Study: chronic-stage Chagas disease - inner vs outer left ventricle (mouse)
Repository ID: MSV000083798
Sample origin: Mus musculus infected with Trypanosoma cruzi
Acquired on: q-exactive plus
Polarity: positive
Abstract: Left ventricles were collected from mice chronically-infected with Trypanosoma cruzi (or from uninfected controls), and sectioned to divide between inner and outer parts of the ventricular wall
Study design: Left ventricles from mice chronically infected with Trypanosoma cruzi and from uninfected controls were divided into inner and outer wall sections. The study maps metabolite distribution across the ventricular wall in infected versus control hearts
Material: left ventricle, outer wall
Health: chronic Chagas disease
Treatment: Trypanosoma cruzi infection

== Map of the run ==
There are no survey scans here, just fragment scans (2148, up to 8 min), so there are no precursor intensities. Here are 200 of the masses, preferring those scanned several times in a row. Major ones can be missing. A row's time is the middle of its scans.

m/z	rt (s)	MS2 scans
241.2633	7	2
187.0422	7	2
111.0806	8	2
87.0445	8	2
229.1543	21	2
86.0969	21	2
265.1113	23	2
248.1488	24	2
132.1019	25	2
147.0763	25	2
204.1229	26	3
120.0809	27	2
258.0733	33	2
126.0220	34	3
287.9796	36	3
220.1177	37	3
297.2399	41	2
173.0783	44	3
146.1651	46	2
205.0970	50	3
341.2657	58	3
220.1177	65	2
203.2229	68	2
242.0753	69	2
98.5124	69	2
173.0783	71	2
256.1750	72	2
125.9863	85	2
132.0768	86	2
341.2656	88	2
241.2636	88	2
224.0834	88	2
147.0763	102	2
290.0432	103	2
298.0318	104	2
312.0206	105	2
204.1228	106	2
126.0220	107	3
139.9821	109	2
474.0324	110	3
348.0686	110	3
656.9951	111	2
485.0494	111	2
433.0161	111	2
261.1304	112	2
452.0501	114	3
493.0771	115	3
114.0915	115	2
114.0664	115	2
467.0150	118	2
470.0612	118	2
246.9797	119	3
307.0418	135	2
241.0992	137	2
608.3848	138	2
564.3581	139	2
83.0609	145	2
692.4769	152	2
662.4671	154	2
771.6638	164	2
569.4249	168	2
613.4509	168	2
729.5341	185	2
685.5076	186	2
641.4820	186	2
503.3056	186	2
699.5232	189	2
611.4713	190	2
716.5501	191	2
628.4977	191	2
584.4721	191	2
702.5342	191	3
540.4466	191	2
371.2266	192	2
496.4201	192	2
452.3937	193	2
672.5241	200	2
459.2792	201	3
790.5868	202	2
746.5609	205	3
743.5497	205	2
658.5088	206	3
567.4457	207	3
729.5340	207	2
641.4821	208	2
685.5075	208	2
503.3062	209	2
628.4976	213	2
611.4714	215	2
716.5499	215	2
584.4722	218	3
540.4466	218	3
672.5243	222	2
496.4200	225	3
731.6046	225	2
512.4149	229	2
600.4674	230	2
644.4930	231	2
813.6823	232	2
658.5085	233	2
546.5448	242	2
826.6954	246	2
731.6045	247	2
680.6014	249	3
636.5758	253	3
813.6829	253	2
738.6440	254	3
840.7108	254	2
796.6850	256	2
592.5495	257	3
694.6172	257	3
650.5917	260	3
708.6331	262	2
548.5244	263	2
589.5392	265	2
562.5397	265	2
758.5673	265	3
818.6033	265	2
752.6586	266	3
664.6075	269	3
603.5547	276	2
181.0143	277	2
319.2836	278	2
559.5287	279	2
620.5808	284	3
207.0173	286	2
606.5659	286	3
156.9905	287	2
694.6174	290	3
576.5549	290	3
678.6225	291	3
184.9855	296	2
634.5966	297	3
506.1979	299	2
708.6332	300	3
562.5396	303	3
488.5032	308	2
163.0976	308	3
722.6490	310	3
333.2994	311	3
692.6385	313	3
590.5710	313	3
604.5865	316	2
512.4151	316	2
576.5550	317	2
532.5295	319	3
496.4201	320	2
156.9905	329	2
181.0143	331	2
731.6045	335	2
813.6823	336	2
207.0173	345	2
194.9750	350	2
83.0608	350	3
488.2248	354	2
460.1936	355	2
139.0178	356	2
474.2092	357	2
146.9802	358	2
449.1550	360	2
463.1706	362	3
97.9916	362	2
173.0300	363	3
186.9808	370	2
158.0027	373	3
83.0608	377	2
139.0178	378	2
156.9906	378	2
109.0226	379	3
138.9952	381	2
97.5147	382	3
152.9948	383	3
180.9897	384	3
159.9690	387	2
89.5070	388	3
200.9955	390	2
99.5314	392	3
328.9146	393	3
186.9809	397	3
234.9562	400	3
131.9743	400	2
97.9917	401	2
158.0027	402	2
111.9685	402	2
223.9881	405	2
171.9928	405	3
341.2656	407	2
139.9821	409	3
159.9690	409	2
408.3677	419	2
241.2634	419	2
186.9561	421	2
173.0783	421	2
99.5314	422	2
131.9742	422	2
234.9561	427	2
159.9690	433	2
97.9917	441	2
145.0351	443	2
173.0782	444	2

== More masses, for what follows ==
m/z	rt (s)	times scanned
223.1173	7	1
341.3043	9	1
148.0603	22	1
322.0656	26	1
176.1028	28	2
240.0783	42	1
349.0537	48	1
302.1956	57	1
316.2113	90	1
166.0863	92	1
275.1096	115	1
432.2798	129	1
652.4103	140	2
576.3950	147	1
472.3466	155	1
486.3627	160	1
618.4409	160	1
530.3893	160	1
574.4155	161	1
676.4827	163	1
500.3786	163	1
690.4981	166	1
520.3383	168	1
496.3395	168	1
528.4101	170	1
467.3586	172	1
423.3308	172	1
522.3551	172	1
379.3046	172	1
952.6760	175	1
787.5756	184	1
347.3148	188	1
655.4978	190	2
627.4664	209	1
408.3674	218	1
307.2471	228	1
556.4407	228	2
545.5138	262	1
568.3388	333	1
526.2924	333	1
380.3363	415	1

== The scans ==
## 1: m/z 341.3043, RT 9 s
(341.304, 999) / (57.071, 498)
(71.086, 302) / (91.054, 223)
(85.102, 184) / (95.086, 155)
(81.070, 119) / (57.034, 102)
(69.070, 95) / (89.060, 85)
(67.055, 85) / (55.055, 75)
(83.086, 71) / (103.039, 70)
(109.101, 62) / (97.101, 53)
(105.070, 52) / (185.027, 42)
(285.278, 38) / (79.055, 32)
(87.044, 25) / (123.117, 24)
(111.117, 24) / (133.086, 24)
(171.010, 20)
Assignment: Probably MG 18:0, C21H42O4, as [M+H-H2O]+. Confidence 0.89.
Annotated peaks: 55.055 C4H7+ | 57.034 C3H5O+ | 57.071 C4H9+ | 67.055 C5H7+ | 69.070 C5H9+ | 71.086 C5H11+ | 79.055 C6H7+ | 81.070 C6H9+ | 83.086 C6H11+ | 85.102 C6H13+ | 87.044 C4H7O2+ | 91.054 C7H7+ | 95.086 C7H11+ | 97.101 C7H13+ | 103.039 C4H7O3+ | 105.070 C8H9+ | 109.101 C8H13+ | 111.117 C8H15+ | 123.117 C9H15+ | 285.278 C18H37O2+ (loss of C3H4O) | 341.304 C21H41O3+ precursor

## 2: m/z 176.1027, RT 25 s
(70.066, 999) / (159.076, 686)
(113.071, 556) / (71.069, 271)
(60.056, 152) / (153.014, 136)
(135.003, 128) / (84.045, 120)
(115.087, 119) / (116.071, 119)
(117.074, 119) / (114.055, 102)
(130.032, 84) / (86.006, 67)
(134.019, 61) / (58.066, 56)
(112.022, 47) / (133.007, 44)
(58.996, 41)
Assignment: C6H13N3O3, [M+H]+: Citrulline or an isomer (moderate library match). NC(=O)NCCCC(N)C(=O)O.
Annotated peaks: 70.066 C4H8N+ (loss of C2H6N2O3) | 113.071 C5H9N2O+ (loss of CH5NO2) | 114.055 C5H8NO2+ (loss of CH6N2O) | 115.087 C5H11N2O+ (loss of CH3NO2) | 116.071 C5H10NO2+ (loss of CH4N2O) | 159.076 C6H11N2O3+ (loss of NH3)

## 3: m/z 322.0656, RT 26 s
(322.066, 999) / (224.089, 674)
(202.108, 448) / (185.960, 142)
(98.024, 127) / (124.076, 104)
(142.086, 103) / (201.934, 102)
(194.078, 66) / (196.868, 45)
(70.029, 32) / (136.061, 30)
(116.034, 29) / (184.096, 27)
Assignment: Likely Phosphopantothenic acid, CC(C)(COP(=O)(O)O)C(O)C(=O)NCCC(=O)O (C9H18NO8P, [M+Na]+). Confidence 0.76.
Candidates for C9H18NO8P [M+Na]+, with the chance of each: Phosphopantothenic acid, CC(C)(COP(=O)(O)O)C(O)C(=O)NCCC(=O)O (0.76) | CC(C)(CO)C(O)C(=O)NCCC(=O)OP(=O)(O)O (0.03) | not listed (0.21)
Annotated peaks: 70.029 C3H4NO+ | 98.024 C4H4NO2+ | 116.034 C4H6NO3+ (*C(=O)NCCC(=O)O) | 124.076 C7H10NO+ | 136.061 C4H10NO4+ (loss of C5H8NaO4P) | 142.086 C7H12NO2+ (loss of C2H6NaO6P) | 194.078 C8H13NNaO3+ (loss of CH5O5P) | 224.089 C9H15NNaO4+ (loss of H3PO4) | 322.066 C9H18NNaO8P+ precursor

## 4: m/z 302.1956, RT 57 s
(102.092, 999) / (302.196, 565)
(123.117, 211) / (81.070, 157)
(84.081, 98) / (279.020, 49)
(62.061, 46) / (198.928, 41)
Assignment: Tentatively CC1(C)CC(OC(=O)CCC(=O)O)CC(C)(C)N1CCO (C15H27NO5, [M+H]+). Confidence 0.64.
Candidates for C15H27NO5 [M+H]+, with the chance of each: CC1(C)CC(OC(=O)CCC(=O)O)CC(C)(C)N1CCO (0.64) | CC1(C)CC(O)CC(C)(C)N1CCOC(=O)CCC(=O)O (0.05) | CCON1C(C)(C)CC(OC(=O)CCC(=O)O)CC1(C)C (0.04) | CC(O)N1C(C)(C)CC(OC(=O)CCC(=O)O)CC1(C)C (0.03) | not listed (0.24)
Annotated peaks: 62.061 C2H8NO+ | 81.070 C6H9+ | 84.081 C5H10N+ | 102.092 C5H12NO+ | 123.117 C9H15+ (loss of C6H13NO5) | 302.196 C15H28NO5+ precursor

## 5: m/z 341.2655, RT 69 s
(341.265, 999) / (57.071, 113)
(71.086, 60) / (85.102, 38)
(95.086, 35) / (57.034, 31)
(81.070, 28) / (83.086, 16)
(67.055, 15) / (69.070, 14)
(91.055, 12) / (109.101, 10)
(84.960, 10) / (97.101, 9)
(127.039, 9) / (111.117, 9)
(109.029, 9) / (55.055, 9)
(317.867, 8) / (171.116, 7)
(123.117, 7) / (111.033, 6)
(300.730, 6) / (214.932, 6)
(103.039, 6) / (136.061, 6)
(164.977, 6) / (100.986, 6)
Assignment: [M+Na]+ of C18H38O4; a weak lead is Triethylene Glycol Monododecyl Ether, CCCCCCCCCCCCOCCOCCOCCO or something close to it. Another ion of the same compound would help confirm this. Confidence 0.57.
Annotated peaks: 55.055 C4H7+ | 57.034 C3H5O+ | 57.071 C4H9+ | 67.055 C5H7+ | 69.070 C5H9+ | 71.086 C5H11+ | 81.070 C6H9+ | 83.086 C6H11+ | 85.102 C6H13+ | 91.055 C7H7+ | 95.086 C7H11+ | 97.101 C7H13+ | 103.039 C4H7O3+ | 109.101 C8H13+ | 111.117 C8H15+ | 123.117 C9H15+ | 341.265 C18H38NaO4+ precursor

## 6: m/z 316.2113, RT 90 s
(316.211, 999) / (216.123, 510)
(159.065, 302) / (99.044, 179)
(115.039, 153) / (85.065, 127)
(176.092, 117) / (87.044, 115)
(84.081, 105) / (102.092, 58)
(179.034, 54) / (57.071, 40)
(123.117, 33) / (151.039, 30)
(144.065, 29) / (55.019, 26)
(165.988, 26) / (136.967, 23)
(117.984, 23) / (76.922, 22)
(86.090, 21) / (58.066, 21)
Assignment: [M+H]+ of C16H29NO5; a weak lead is COC(=O)CCC(=O)OCCN1C(C)(C)CC(O)CC1(C)C or something close to it. Confidence 0.52.
Candidates for C16H29NO5 [M+H]+, with the chance of each: COC(=O)CCC(=O)OCCN1C(C)(C)CC(O)CC1(C)C (0.37) | C=C(CC(=O)OC)OOCCN1C(C)(C)CC(O)CC1(C)C (0.06) | COC(=O)CCC(=O)OCCN1C(C)(C)CCC(O)C1(C)C (0.03) | not listed (0.54)
Annotated peaks: 55.019 C3H3O+ | 57.071 C4H9+ | 58.066 C3H8N+ | 84.081 C5H10N+ | 85.065 C5H9O+ | 87.044 C4H7O2+ | 99.044 C5H7O2+ | 102.092 C5H12NO+ | 115.039 C5H7O3+ | 123.117 C9H15+ (loss of C7H15NO5) | 144.065 C6H10NO3+ (loss of C10H20O2) | 151.039 C8H7O3+ | 159.065 C7H11O4+ (loss of C9H19NO) | 176.092 C7H14NO4+ (loss of C9H16O) | 216.123 C10H18NO4+ (loss of C6H12O) | 316.211 C16H30NO5+ precursor

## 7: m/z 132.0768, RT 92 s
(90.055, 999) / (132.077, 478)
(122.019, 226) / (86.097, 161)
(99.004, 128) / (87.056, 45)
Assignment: Likely Creatine, CN(CC(=O)O)C(=N)N or a close isomer (C4H9N3O2, [M+H]+). Confidence 0.83.
Candidates for C4H9N3O2 [M+H]+, with the chance of each: Creatine, CN(CC(=O)O)C(=N)N (0.44) | not listed (0.56)
Annotated peaks: 87.056 C3H7N2O+ (loss of CH3NO) | 90.055 C3H8NO2+ (loss of CH2N2) | 132.077 C4H10N3O2+ precursor

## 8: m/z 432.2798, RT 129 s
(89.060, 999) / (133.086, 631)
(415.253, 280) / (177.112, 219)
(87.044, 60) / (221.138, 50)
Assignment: Likely Nonaethylene glycol, OCCOCCOCCOCCOCCOCCOCCOCCOCCO (C18H38O10, [M+NH4]+). Confidence 0.88.
Candidates for C18H38O10 [M+NH4]+, with the chance of each: Nonaethylene glycol, OCCOCCOCCOCCOCCOCCOCCOCCOCCO (0.88) | not listed (0.12)
Annotated peaks: 87.044 C4H7O2+ | 89.060 C4H9O2+ (*CCOCCO) | 221.138 C10H21O5+ (*CCOCCOCCOCCOCCO) | 415.253 C18H39O10+ (loss of NH3)

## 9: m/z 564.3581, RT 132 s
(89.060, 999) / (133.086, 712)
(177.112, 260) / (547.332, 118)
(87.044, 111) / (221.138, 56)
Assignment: Level 2: dodecaethylene glycol | C24H50O13 | [M+NH4]+ | O(CCOCCOCCOCCOCCOCCO)CCOCCOCCOCCOCCOCCO.
Annotated peaks: 87.044 C4H7O2+ | 89.060 C4H9O2+ (*CCOCCO) | 221.138 C10H21O5+ (*CCOCCOCCOCCOCCO) | 547.332 C24H51O13+ (loss of NH3)

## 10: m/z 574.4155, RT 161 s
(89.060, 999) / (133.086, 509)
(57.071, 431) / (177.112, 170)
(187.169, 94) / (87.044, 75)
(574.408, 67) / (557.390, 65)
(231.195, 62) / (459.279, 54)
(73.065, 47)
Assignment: Tentatively CCCCCCCOCCOCCOCCOCCOCCOCCOCCOCCOCCOCCO (C27H56O11, [M+NH4]+). Confidence 0.64.
Candidates for C27H56O11 [M+NH4]+, with the chance of each: CCCCCCCOCCOCCOCCOCCOCCOCCOCCOCCOCCOCCO (0.64) | not listed (0.36)
Annotated peaks: 57.071 C4H9+ | 73.065 C4H9O+ | 87.044 C4H7O2+ | 89.060 C4H9O2+ | 187.169 C11H23O2+ | 231.195 C13H27O3+ | 459.279 C20H43O11+ (loss of C7H17N) | 557.390 C27H57O11+ (loss of NH3)

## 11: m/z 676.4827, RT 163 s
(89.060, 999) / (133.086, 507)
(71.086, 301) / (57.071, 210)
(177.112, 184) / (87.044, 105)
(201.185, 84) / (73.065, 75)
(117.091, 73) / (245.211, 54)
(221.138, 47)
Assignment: Tentatively CCCCCCCCOCCOCCOCCOCCOCCOCCOCCOCCOCCOCCOCCOCCO (C32H66O13, [M+NH4]+). Confidence 0.64.
Candidates for C32H66O13 [M+NH4]+, with the chance of each: CCCCCCCCOCCOCCOCCOCCOCCOCCOCCOCCOCCOCCOCCOCCO (0.64) | not listed (0.36)
Annotated peaks: 57.071 C4H9+ | 71.086 C5H11+ | 73.065 C4H9O+ | 87.044 C4H7O2+ | 89.060 C4H9O2+ | 117.091 C6H13O2+ | 201.185 C12H25O2+ | 221.138 C10H21O5+ | 245.211 C14H29O3+

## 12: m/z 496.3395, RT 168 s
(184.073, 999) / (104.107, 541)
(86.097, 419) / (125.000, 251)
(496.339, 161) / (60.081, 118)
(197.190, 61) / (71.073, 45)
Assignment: Fragments are those of a lysophosphatidylcholine. Mass fits LPC 16:0, C24H50NO7P, as [M+H]+. The spectrum gives chain length, not branching or attachment site.
Annotated peaks: 60.081 C3H10N+ | 86.097 C5H12N+ | 104.107 C5H14NO+ | 125.000 C2H6O4P+ | 184.073 C5H15NO4P+ | 197.190 C13H25O+ | 496.339 C24H51NO7P+ precursor

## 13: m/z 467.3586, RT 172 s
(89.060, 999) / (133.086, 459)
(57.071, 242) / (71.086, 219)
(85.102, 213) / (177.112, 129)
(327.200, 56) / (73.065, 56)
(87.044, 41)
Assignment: [M+H]+ of C24H50O8; a weak lead is CCCCCCCCCCOCCOCCOCCOCCOCCOCCOCCO or something close to it. Confidence 0.55. Class: Organooxygen compounds.
Annotated peaks: 57.071 C4H9+ | 71.086 C5H11+ | 73.065 C4H9O+ | 85.102 C6H13+ | 87.044 C4H7O2+ | 89.060 C4H9O2+ | 327.200 C14H31O8+ (loss of C10H20)

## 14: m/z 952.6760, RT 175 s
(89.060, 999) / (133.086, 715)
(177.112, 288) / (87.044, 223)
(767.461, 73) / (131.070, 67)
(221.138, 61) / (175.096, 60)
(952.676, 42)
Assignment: [M+NH4]+ of C46H94O18; a weak lead is CCCCCCCCCCCCOCCOCCOCCOCCOCCOCCOCCOCCOCCOCCOCCOCCOCCOCCOCCOCCOCCO or something close to it. Confidence 0.54.
Annotated peaks: 87.044 C4H7O2+ | 89.060 C4H9O2+ | 131.070 C6H11O3+ | 175.096 C8H15O4+ | 221.138 C10H21O5+ | 767.461 C34H71O18+ (loss of C12H27N) | 952.676 C46H98NO18+ precursor

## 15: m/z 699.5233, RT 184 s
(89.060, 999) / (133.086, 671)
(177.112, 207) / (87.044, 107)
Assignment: [M+H]+ of C36H74O12; a weak lead is CCCCCCCCCCCCCCOCCOCCOCCOCCOCCOCCOCCOCCOCCOCCOCCO or something close to it. Confidence 0.60.
Annotated peaks: 87.044 C4H7O2+ | 89.060 C4H9O2+

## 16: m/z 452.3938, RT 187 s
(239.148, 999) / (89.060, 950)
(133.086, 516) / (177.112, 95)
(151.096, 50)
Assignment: [M+NH4]+ of C24H50O6; a weak lead is CCCCCCCCCCCCCCOCCOCCOCCOCCOCCO or something close to it. Confidence 0.63.
Annotated peaks: 151.096 C6H15O4+ | 239.148 C10H23O6+

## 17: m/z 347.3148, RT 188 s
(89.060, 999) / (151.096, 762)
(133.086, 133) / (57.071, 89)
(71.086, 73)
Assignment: [M+H]+ of C20H42O4; a weak lead is 2-[2-(2-tetradecoxyethoxy)ethoxy]ethanol, CCCCCCCCCCCCCCOCCOCCOCCO or something close to it. Confidence 0.53.
Candidates for C20H42O4 [M+H]+, with the chance of each: 2-[2-(2-tetradecoxyethoxy)ethoxy]ethanol, CCCCCCCCCCCCCCOCCOCCOCCO (0.43) | not listed (0.57)
Annotated peaks: 57.071 C4H9+ | 71.086 C5H11+ | 151.096 C6H15O4+ (loss of C14H28)

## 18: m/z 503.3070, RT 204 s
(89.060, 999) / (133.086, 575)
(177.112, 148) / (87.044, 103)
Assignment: Putatively undecaethylene glycol (C22H46O12, [M+H]+): C(COCCOCCO)OCCOCCOCCOCCOCCOCCOCCOCCO.
Annotated peaks: 87.044 C4H7O2+ | 89.060 C4H9O2+ (*CCOCCO)

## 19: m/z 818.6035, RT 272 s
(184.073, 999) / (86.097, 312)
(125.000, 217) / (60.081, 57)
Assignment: Level 3: PC O-40:7 | C48H84NO7P | [M+H]+.
Annotated peaks: 60.081 C3H10N+ | 86.097 C5H12N+ | 125.000 C2H6O4P+ | 184.073 C5H15NO4P+

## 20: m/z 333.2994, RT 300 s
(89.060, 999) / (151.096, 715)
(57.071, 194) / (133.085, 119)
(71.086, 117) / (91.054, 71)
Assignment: [M+H]+ of C19H40O4; a weak lead is 2-[2-(2-tridecoxyethoxy)ethoxy]ethanol, CCCCCCCCCCCCCOCCOCCOCCO or something close to it. Confidence 0.63.
Annotated peaks: 57.071 C4H9+ | 71.086 C5H11+ | 91.054 C7H7+ | 151.096 C6H15O4+ (loss of C13H26)

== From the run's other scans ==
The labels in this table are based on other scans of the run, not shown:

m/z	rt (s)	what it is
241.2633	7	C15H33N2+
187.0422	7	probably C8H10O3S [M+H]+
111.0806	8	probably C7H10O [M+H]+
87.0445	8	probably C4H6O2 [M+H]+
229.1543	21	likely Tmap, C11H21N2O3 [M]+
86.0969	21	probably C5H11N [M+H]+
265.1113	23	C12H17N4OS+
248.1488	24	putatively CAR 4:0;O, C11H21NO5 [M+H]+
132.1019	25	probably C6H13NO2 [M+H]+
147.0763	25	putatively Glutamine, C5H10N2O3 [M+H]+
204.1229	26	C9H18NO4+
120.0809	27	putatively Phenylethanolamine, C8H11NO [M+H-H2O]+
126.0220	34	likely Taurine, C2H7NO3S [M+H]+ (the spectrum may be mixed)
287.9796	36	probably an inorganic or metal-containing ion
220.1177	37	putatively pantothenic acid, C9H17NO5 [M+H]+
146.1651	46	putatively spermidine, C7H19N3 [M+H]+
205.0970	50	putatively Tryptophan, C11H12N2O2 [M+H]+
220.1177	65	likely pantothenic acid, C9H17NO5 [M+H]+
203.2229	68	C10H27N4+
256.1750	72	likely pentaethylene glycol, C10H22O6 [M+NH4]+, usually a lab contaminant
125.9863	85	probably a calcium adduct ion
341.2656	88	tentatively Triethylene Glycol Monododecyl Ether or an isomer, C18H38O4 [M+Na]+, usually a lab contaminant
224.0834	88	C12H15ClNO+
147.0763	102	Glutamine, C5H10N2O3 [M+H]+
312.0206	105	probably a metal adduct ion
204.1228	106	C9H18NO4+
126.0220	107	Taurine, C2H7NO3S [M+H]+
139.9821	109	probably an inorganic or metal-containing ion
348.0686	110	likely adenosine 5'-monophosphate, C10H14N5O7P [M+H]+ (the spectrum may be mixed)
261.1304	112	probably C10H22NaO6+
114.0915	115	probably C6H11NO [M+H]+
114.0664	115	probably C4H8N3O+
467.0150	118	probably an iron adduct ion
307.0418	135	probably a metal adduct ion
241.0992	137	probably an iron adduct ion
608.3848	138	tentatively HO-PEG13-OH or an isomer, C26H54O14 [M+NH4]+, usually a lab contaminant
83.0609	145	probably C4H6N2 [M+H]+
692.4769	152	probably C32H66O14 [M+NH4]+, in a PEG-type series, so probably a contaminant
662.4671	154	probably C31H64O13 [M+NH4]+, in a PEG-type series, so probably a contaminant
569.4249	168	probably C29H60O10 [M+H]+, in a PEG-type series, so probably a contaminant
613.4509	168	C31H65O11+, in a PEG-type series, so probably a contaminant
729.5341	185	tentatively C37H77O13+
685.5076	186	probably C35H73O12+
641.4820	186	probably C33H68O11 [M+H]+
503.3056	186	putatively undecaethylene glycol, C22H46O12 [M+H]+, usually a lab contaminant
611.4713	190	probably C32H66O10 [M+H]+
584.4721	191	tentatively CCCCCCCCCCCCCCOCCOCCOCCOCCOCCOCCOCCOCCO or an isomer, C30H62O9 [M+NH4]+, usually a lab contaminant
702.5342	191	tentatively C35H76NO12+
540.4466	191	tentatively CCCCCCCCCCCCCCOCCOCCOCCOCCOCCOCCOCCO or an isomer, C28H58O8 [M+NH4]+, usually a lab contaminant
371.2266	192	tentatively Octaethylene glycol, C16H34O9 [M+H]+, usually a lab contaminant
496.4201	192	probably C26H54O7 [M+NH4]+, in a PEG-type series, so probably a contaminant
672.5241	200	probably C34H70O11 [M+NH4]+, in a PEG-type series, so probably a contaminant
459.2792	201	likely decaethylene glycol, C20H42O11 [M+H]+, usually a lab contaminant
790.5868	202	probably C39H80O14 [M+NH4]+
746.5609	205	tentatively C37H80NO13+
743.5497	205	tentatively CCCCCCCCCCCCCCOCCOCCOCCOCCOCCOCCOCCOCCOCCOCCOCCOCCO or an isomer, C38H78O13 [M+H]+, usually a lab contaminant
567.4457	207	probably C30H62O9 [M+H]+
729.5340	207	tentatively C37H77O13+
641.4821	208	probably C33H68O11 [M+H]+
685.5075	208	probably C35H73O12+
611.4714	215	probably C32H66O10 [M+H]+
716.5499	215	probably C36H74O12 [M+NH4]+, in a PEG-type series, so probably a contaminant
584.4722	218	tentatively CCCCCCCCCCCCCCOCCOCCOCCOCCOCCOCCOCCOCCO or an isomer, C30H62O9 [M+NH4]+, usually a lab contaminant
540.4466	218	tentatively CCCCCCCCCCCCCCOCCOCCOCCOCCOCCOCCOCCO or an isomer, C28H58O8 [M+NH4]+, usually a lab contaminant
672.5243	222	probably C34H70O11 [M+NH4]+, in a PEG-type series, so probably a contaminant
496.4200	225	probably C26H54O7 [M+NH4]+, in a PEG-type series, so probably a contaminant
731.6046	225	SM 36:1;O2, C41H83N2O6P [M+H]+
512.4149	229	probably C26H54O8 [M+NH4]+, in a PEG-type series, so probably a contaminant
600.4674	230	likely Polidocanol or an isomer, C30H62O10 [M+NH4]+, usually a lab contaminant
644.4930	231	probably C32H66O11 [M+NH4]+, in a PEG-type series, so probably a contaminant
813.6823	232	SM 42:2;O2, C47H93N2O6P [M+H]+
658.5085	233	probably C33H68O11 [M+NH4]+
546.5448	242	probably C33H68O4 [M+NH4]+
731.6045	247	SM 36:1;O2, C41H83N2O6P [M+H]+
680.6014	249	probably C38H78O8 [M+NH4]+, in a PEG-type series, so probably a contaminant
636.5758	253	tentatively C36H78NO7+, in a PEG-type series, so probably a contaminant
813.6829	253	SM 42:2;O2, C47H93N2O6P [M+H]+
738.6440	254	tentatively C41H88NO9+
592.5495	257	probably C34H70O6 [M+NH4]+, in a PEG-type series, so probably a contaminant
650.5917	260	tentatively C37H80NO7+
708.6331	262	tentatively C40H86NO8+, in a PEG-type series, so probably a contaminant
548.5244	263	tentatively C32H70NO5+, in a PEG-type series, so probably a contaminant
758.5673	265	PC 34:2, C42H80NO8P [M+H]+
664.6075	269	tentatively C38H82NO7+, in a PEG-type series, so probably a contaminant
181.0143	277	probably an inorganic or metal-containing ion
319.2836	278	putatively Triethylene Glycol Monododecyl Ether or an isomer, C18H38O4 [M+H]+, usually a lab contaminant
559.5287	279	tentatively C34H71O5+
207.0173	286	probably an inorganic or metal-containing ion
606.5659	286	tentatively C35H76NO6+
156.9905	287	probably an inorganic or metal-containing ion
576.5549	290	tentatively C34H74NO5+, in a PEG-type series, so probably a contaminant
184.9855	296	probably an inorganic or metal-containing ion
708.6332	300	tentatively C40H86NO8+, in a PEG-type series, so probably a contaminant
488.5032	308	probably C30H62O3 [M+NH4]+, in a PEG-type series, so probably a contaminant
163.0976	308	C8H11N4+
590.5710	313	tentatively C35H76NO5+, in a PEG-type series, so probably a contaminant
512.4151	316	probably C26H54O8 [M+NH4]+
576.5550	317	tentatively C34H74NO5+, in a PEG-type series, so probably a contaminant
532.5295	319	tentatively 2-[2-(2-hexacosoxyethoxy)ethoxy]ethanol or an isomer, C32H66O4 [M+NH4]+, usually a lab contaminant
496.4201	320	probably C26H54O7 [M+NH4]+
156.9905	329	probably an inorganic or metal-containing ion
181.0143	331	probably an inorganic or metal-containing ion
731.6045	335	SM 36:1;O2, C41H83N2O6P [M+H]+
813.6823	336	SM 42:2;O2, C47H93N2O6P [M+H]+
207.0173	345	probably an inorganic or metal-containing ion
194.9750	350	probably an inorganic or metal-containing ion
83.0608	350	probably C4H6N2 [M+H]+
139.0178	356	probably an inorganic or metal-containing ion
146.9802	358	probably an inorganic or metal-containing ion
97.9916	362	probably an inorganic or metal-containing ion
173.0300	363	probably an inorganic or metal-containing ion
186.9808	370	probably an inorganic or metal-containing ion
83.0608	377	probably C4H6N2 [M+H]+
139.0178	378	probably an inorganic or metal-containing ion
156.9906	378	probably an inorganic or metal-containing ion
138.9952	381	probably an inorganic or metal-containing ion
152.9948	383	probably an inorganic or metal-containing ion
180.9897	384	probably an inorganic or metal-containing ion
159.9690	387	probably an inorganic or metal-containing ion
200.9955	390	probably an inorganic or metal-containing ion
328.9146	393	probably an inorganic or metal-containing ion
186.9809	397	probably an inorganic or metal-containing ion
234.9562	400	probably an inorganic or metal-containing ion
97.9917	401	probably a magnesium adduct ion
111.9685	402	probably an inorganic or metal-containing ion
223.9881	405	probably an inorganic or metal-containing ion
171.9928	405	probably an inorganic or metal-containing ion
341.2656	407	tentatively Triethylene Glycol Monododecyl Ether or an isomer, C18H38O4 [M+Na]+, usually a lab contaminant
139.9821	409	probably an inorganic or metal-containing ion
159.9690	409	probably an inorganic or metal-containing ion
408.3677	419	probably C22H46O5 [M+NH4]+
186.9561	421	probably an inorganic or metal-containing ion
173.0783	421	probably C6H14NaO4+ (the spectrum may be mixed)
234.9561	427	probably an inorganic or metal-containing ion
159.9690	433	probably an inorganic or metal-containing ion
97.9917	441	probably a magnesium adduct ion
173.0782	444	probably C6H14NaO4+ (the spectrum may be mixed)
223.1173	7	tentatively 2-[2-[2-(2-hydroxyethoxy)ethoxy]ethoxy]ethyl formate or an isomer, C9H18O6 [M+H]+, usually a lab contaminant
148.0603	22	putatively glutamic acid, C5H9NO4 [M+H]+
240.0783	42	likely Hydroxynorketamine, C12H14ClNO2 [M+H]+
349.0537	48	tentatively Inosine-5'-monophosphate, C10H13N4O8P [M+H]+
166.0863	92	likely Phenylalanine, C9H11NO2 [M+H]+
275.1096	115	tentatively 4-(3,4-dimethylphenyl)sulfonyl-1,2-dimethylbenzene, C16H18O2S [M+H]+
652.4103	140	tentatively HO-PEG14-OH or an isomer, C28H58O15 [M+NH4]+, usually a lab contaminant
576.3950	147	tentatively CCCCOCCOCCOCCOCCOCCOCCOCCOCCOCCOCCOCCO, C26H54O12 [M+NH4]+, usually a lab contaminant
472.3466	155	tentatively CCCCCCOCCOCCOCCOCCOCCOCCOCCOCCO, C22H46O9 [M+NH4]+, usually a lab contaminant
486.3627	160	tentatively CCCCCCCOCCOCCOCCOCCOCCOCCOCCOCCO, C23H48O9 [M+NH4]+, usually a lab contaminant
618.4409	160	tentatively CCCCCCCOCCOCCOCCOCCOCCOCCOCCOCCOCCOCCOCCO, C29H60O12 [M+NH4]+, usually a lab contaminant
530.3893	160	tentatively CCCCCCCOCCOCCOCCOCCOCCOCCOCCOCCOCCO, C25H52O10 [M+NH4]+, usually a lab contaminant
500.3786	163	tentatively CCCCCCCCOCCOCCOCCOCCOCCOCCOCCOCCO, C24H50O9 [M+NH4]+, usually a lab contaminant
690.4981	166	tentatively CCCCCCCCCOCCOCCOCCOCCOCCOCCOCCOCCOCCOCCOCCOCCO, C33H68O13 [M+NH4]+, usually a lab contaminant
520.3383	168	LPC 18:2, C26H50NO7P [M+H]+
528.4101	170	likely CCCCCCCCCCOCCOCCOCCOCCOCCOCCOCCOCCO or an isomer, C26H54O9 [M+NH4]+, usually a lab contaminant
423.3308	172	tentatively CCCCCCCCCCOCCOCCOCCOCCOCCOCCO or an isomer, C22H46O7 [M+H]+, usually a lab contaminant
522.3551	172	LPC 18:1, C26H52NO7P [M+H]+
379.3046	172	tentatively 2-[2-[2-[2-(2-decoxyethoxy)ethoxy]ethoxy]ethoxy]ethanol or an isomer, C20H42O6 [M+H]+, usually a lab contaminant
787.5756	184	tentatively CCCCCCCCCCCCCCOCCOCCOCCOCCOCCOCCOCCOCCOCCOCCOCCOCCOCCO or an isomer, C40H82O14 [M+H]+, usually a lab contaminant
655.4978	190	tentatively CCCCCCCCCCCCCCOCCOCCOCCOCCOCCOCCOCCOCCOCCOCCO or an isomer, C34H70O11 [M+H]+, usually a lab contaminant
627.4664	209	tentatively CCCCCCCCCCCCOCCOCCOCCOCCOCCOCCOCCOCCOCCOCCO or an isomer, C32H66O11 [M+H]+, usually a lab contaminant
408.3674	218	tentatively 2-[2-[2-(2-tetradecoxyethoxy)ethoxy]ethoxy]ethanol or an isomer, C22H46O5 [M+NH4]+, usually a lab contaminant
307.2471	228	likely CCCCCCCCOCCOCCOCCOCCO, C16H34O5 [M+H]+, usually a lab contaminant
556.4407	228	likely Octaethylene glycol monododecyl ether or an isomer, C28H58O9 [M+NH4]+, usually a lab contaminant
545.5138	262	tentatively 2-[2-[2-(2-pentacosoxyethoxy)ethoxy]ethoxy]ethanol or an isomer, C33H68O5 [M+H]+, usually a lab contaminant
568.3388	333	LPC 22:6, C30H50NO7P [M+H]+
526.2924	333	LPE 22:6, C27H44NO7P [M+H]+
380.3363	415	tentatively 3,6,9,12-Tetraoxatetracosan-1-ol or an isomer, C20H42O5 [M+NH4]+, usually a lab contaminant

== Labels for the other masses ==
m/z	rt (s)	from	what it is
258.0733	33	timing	probably [M+K]+ of the molecule that gives 220.1177 (putatively pantothenic acid)
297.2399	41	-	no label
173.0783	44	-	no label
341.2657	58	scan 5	tentatively Triethylene Glycol Monododecyl Ether or an isomer, C18H38O4 [M+Na]+, usually a lab contaminant
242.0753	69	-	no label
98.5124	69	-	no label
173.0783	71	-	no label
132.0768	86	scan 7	likely Creatine or an isomer, C4H9N3O2 [M+H]+
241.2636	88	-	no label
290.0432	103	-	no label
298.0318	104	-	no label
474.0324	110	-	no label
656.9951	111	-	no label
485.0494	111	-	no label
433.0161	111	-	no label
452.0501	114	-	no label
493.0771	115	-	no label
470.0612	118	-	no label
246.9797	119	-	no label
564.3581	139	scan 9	putatively dodecaethylene glycol, C24H50O13 [M+NH4]+, usually a lab contaminant
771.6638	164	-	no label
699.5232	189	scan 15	tentatively CCCCCCCCCCCCCCOCCOCCOCCOCCOCCOCCOCCOCCOCCOCCOCCO or an isomer, C36H74O12 [M+H]+, usually a lab contaminant
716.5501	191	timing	probably [M+NH4]+ of the molecule that gives 699.5232 (C36H74O12), usually a lab contaminant
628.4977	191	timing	probably [M+NH4]+ of the molecule that gives 611.4713 (C32H66O10)
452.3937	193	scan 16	tentatively CCCCCCCCCCCCCCOCCOCCOCCOCCOCCO or an isomer, C24H50O6 [M+NH4]+, usually a lab contaminant
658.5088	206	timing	probably [M+NH4]+ of the molecule that gives 641.4821 (C33H68O11)
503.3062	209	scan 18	putatively undecaethylene glycol, C22H46O12 [M+H]+, usually a lab contaminant
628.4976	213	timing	probably [M+NH4]+ of the molecule that gives 611.4714 (C32H66O10)
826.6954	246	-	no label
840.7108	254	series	probably an ethoxylated polymer, in a series with steps of C2H4O
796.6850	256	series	probably an ethoxylated polymer, in a series with steps of C2H4O
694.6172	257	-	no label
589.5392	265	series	probably an ethoxylated polymer, in a series with steps of C2H4O
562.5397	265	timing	probably [M+NH4]+ of the molecule that gives 545.5138 (C33H68O5), usually a lab contaminant
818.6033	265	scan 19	PC O-40:7, C48H84NO7P [M+H]+
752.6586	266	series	probably an ethoxylated polymer, in a series with steps of C2H4O
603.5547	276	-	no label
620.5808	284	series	probably an ethoxylated polymer, in a series with steps of C2H4O
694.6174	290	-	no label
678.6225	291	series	probably an ethoxylated polymer, in a series with steps of C2H4O
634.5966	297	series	probably an ethoxylated polymer, in a series with steps of C2H4O
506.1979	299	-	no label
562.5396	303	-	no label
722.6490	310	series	probably an ethoxylated polymer, in a series with steps of C2H4O
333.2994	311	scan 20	tentatively 2-[2-(2-tridecoxyethoxy)ethoxy]ethanol or an isomer, C19H40O4 [M+H]+, usually a lab contaminant
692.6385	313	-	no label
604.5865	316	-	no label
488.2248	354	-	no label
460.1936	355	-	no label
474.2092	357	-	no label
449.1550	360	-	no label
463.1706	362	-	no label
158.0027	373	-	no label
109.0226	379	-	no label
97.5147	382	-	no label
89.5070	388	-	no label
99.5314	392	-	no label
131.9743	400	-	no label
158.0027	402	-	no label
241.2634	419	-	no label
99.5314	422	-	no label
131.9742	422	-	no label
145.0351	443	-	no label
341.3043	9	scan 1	likely MG 18:0, C21H42O4 [M+H-H2O]+
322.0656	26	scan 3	likely Phosphopantothenic acid, C9H18NO8P [M+Na]+
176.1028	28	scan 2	tentatively Citrulline or an isomer, C6H13N3O3 [M+H]+
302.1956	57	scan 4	tentatively CC1(C)CC(OC(=O)CCC(=O)O)CC(C)(C)N1CCO, C15H27NO5 [M+H]+, usually a lab contaminant
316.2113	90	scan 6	tentatively COC(=O)CCC(=O)OCCN1C(C)(C)CC(O)CC1(C)C or an isomer, C16H29NO5 [M+H]+, usually a lab contaminant
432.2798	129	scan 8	likely Nonaethylene glycol, C18H38O10 [M+NH4]+, usually a lab contaminant
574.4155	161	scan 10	tentatively CCCCCCCOCCOCCOCCOCCOCCOCCOCCOCCOCCOCCO, C27H56O11 [M+NH4]+, usually a lab contaminant
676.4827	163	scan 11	tentatively CCCCCCCCOCCOCCOCCOCCOCCOCCOCCOCCOCCOCCOCCOCCO, C32H66O13 [M+NH4]+, usually a lab contaminant
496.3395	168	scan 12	LPC 16:0, C24H50NO7P [M+H]+
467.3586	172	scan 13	tentatively CCCCCCCCCCOCCOCCOCCOCCOCCOCCOCCO or an isomer, C24H50O8 [M+H]+, usually a lab contaminant
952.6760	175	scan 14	tentatively CCCCCCCCCCCCOCCOCCOCCOCCOCCOCCOCCOCCOCCOCCOCCOCCOCCOCCOCCOCCOCCO or an isomer, C46H94O18 [M+NH4]+, usually a lab contaminant
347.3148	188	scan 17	tentatively 2-[2-(2-tetradecoxyethoxy)ethoxy]ethanol or an isomer, C20H42O4 [M+H]+, usually a lab contaminant

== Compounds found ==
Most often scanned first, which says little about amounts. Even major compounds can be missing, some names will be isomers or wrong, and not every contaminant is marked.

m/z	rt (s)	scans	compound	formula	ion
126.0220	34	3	likely Taurine (the spectrum may be mixed)	C2H7NO3S	[M+H]+
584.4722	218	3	tentatively CCCCCCCCCCCCCCOCCOCCOCCOCCOCCOCCOCCOCCO or an isomer, usually a lab contaminant	C30H62O9	[M+NH4]+
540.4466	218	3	tentatively CCCCCCCCCCCCCCOCCOCCOCCOCCOCCOCCOCCO or an isomer, usually a lab contaminant	C28H58O8	[M+NH4]+
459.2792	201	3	likely decaethylene glycol, usually a lab contaminant	C20H42O11	[M+H]+
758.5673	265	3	PC 34:2	C42H80NO8P	[M+H]+
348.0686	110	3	likely adenosine 5'-monophosphate (the spectrum may be mixed)	C10H14N5O7P	[M+H]+
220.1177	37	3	putatively pantothenic acid	C9H17NO5	[M+H]+
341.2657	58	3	tentatively Triethylene Glycol Monododecyl Ether or an isomer, usually a lab contaminant	C18H38O4	[M+Na]+
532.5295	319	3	tentatively 2-[2-(2-hexacosoxyethoxy)ethoxy]ethanol or an isomer, usually a lab contaminant	C32H66O4	[M+NH4]+
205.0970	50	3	putatively Tryptophan	C11H12N2O2	[M+H]+
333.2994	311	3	tentatively 2-[2-(2-tridecoxyethoxy)ethoxy]ethanol or an isomer, usually a lab contaminant	C19H40O4	[M+H]+
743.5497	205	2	tentatively CCCCCCCCCCCCCCOCCOCCOCCOCCOCCOCCOCCOCCOCCOCCOCCOCCO or an isomer, usually a lab contaminant	C38H78O13	[M+H]+
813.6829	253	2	SM 42:2;O2	C47H93N2O6P	[M+H]+
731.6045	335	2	SM 36:1;O2	C41H83N2O6P	[M+H]+
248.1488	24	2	putatively CAR 4:0;O	C11H21NO5	[M+H]+
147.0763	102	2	Glutamine	C5H10N2O3	[M+H]+
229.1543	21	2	likely Tmap	C11H21N2O3	[M]+
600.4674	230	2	likely Polidocanol or an isomer, usually a lab contaminant	C30H62O10	[M+NH4]+
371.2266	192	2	tentatively Octaethylene glycol, usually a lab contaminant	C16H34O9	[M+H]+
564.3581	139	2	putatively dodecaethylene glycol, usually a lab contaminant	C24H50O13	[M+NH4]+
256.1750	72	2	likely pentaethylene glycol, usually a lab contaminant	C10H22O6	[M+NH4]+
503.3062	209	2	putatively undecaethylene glycol, usually a lab contaminant	C22H46O12	[M+H]+
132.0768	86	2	likely Creatine or an isomer	C4H9N3O2	[M+H]+
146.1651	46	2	putatively spermidine	C7H19N3	[M+H]+
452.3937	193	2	tentatively CCCCCCCCCCCCCCOCCOCCOCCOCCOCCO or an isomer, usually a lab contaminant	C24H50O6	[M+NH4]+
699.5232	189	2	tentatively CCCCCCCCCCCCCCOCCOCCOCCOCCOCCOCCOCCOCCOCCOCCOCCO or an isomer, usually a lab contaminant	C36H74O12	[M+H]+
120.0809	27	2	putatively Phenylethanolamine	C8H11NO	[M+H-H2O]+
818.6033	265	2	PC O-40:7	C48H84NO7P	[M+H]+
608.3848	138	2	tentatively HO-PEG13-OH or an isomer, usually a lab contaminant	C26H54O14	[M+NH4]+
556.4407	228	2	likely Octaethylene glycol monododecyl ether or an isomer, usually a lab contaminant	C28H58O9	[M+NH4]+
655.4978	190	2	tentatively CCCCCCCCCCCCCCOCCOCCOCCOCCOCCOCCOCCOCCOCCOCCO or an isomer, usually a lab contaminant	C34H70O11	[M+H]+
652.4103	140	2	tentatively HO-PEG14-OH or an isomer, usually a lab contaminant	C28H58O15	[M+NH4]+
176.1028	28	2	tentatively Citrulline or an isomer	C6H13N3O3	[M+H]+
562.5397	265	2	tentatively 2-[2-[2-(2-pentacosoxyethoxy)ethoxy]ethoxy]ethanol or an isomer, usually a lab contaminant	C33H68O5	probably [M+NH4]+
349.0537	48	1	tentatively Inosine-5'-monophosphate	C10H13N4O8P	[M+H]+
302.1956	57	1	tentatively CC1(C)CC(OC(=O)CCC(=O)O)CC(C)(C)N1CCO, usually a lab contaminant	C15H27NO5	[M+H]+
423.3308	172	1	tentatively CCCCCCCCCCOCCOCCOCCOCCOCCOCCO or an isomer, usually a lab contaminant	C22H46O7	[M+H]+
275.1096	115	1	tentatively 4-(3,4-dimethylphenyl)sulfonyl-1,2-dimethylbenzene	C16H18O2S	[M+H]+
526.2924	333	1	LPE 22:6	C27H44NO7P	[M+H]+
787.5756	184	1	tentatively CCCCCCCCCCCCCCOCCOCCOCCOCCOCCOCCOCCOCCOCCOCCOCCOCCOCCO or an isomer, usually a lab contaminant	C40H82O14	[M+H]+
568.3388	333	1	LPC 22:6	C30H50NO7P	[M+H]+
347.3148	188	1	tentatively 2-[2-(2-tetradecoxyethoxy)ethoxy]ethanol or an isomer, usually a lab contaminant	C20H42O4	[M+H]+
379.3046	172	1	tentatively 2-[2-[2-[2-(2-decoxyethoxy)ethoxy]ethoxy]ethoxy]ethanol or an isomer, usually a lab contaminant	C20H42O6	[M+H]+
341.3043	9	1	likely MG 18:0	C21H42O4	[M+H-H2O]+
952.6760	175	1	tentatively CCCCCCCCCCCCOCCOCCOCCOCCOCCOCCOCCOCCOCCOCCOCCOCCOCCOCCOCCOCCOCCO or an isomer, usually a lab contaminant	C46H94O18	[M+NH4]+
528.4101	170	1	likely CCCCCCCCCCOCCOCCOCCOCCOCCOCCOCCOCCO or an isomer, usually a lab contaminant	C26H54O9	[M+NH4]+
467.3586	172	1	tentatively CCCCCCCCCCOCCOCCOCCOCCOCCOCCOCCO or an isomer, usually a lab contaminant	C24H50O8	[M+H]+
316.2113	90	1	tentatively COC(=O)CCC(=O)OCCN1C(C)(C)CC(O)CC1(C)C or an isomer, usually a lab contaminant	C16H29NO5	[M+H]+
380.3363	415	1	tentatively 3,6,9,12-Tetraoxatetracosan-1-ol or an isomer, usually a lab contaminant	C20H42O5	[M+NH4]+
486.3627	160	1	tentatively CCCCCCCOCCOCCOCCOCCOCCOCCOCCOCCO, usually a lab contaminant	C23H48O9	[M+NH4]+
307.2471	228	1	likely CCCCCCCCOCCOCCOCCOCCO, usually a lab contaminant	C16H34O5	[M+H]+
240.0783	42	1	likely Hydroxynorketamine	C12H14ClNO2	[M+H]+
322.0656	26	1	likely Phosphopantothenic acid	C9H18NO8P	[M+Na]+
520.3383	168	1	LPC 18:2	C26H50NO7P	[M+H]+
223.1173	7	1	tentatively 2-[2-[2-(2-hydroxyethoxy)ethoxy]ethoxy]ethyl formate or an isomer, usually a lab contaminant	C9H18O6	[M+H]+
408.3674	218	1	tentatively 2-[2-[2-(2-tetradecoxyethoxy)ethoxy]ethoxy]ethanol or an isomer, usually a lab contaminant	C22H46O5	[M+NH4]+
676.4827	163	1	tentatively CCCCCCCCOCCOCCOCCOCCOCCOCCOCCOCCOCCOCCOCCOCCO, usually a lab contaminant	C32H66O13	[M+NH4]+
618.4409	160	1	tentatively CCCCCCCOCCOCCOCCOCCOCCOCCOCCOCCOCCOCCOCCO, usually a lab contaminant	C29H60O12	[M+NH4]+
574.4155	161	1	tentatively CCCCCCCOCCOCCOCCOCCOCCOCCOCCOCCOCCOCCO, usually a lab contaminant	C27H56O11	[M+NH4]+
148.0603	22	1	putatively glutamic acid	C5H9NO4	[M+H]+
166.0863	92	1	likely Phenylalanine	C9H11NO2	[M+H]+
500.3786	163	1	tentatively CCCCCCCCOCCOCCOCCOCCOCCOCCOCCOCCO, usually a lab contaminant	C24H50O9	[M+NH4]+
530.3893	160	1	tentatively CCCCCCCOCCOCCOCCOCCOCCOCCOCCOCCOCCO, usually a lab contaminant	C25H52O10	[M+NH4]+
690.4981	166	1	tentatively CCCCCCCCCOCCOCCOCCOCCOCCOCCOCCOCCOCCOCCOCCOCCO, usually a lab contaminant	C33H68O13	[M+NH4]+
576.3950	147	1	tentatively CCCCOCCOCCOCCOCCOCCOCCOCCOCCOCCOCCOCCO, usually a lab contaminant	C26H54O12	[M+NH4]+
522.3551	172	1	LPC 18:1	C26H52NO7P	[M+H]+
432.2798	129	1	likely Nonaethylene glycol, usually a lab contaminant	C18H38O10	[M+NH4]+
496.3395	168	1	LPC 16:0	C24H50NO7P	[M+H]+
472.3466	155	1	tentatively CCCCCCOCCOCCOCCOCCOCCOCCOCCOCCO, usually a lab contaminant	C22H46O9	[M+NH4]+
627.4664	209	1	tentatively CCCCCCCCCCCCOCCOCCOCCOCCOCCOCCOCCOCCOCCOCCO or an isomer, usually a lab contaminant	C32H66O11	[M+H]+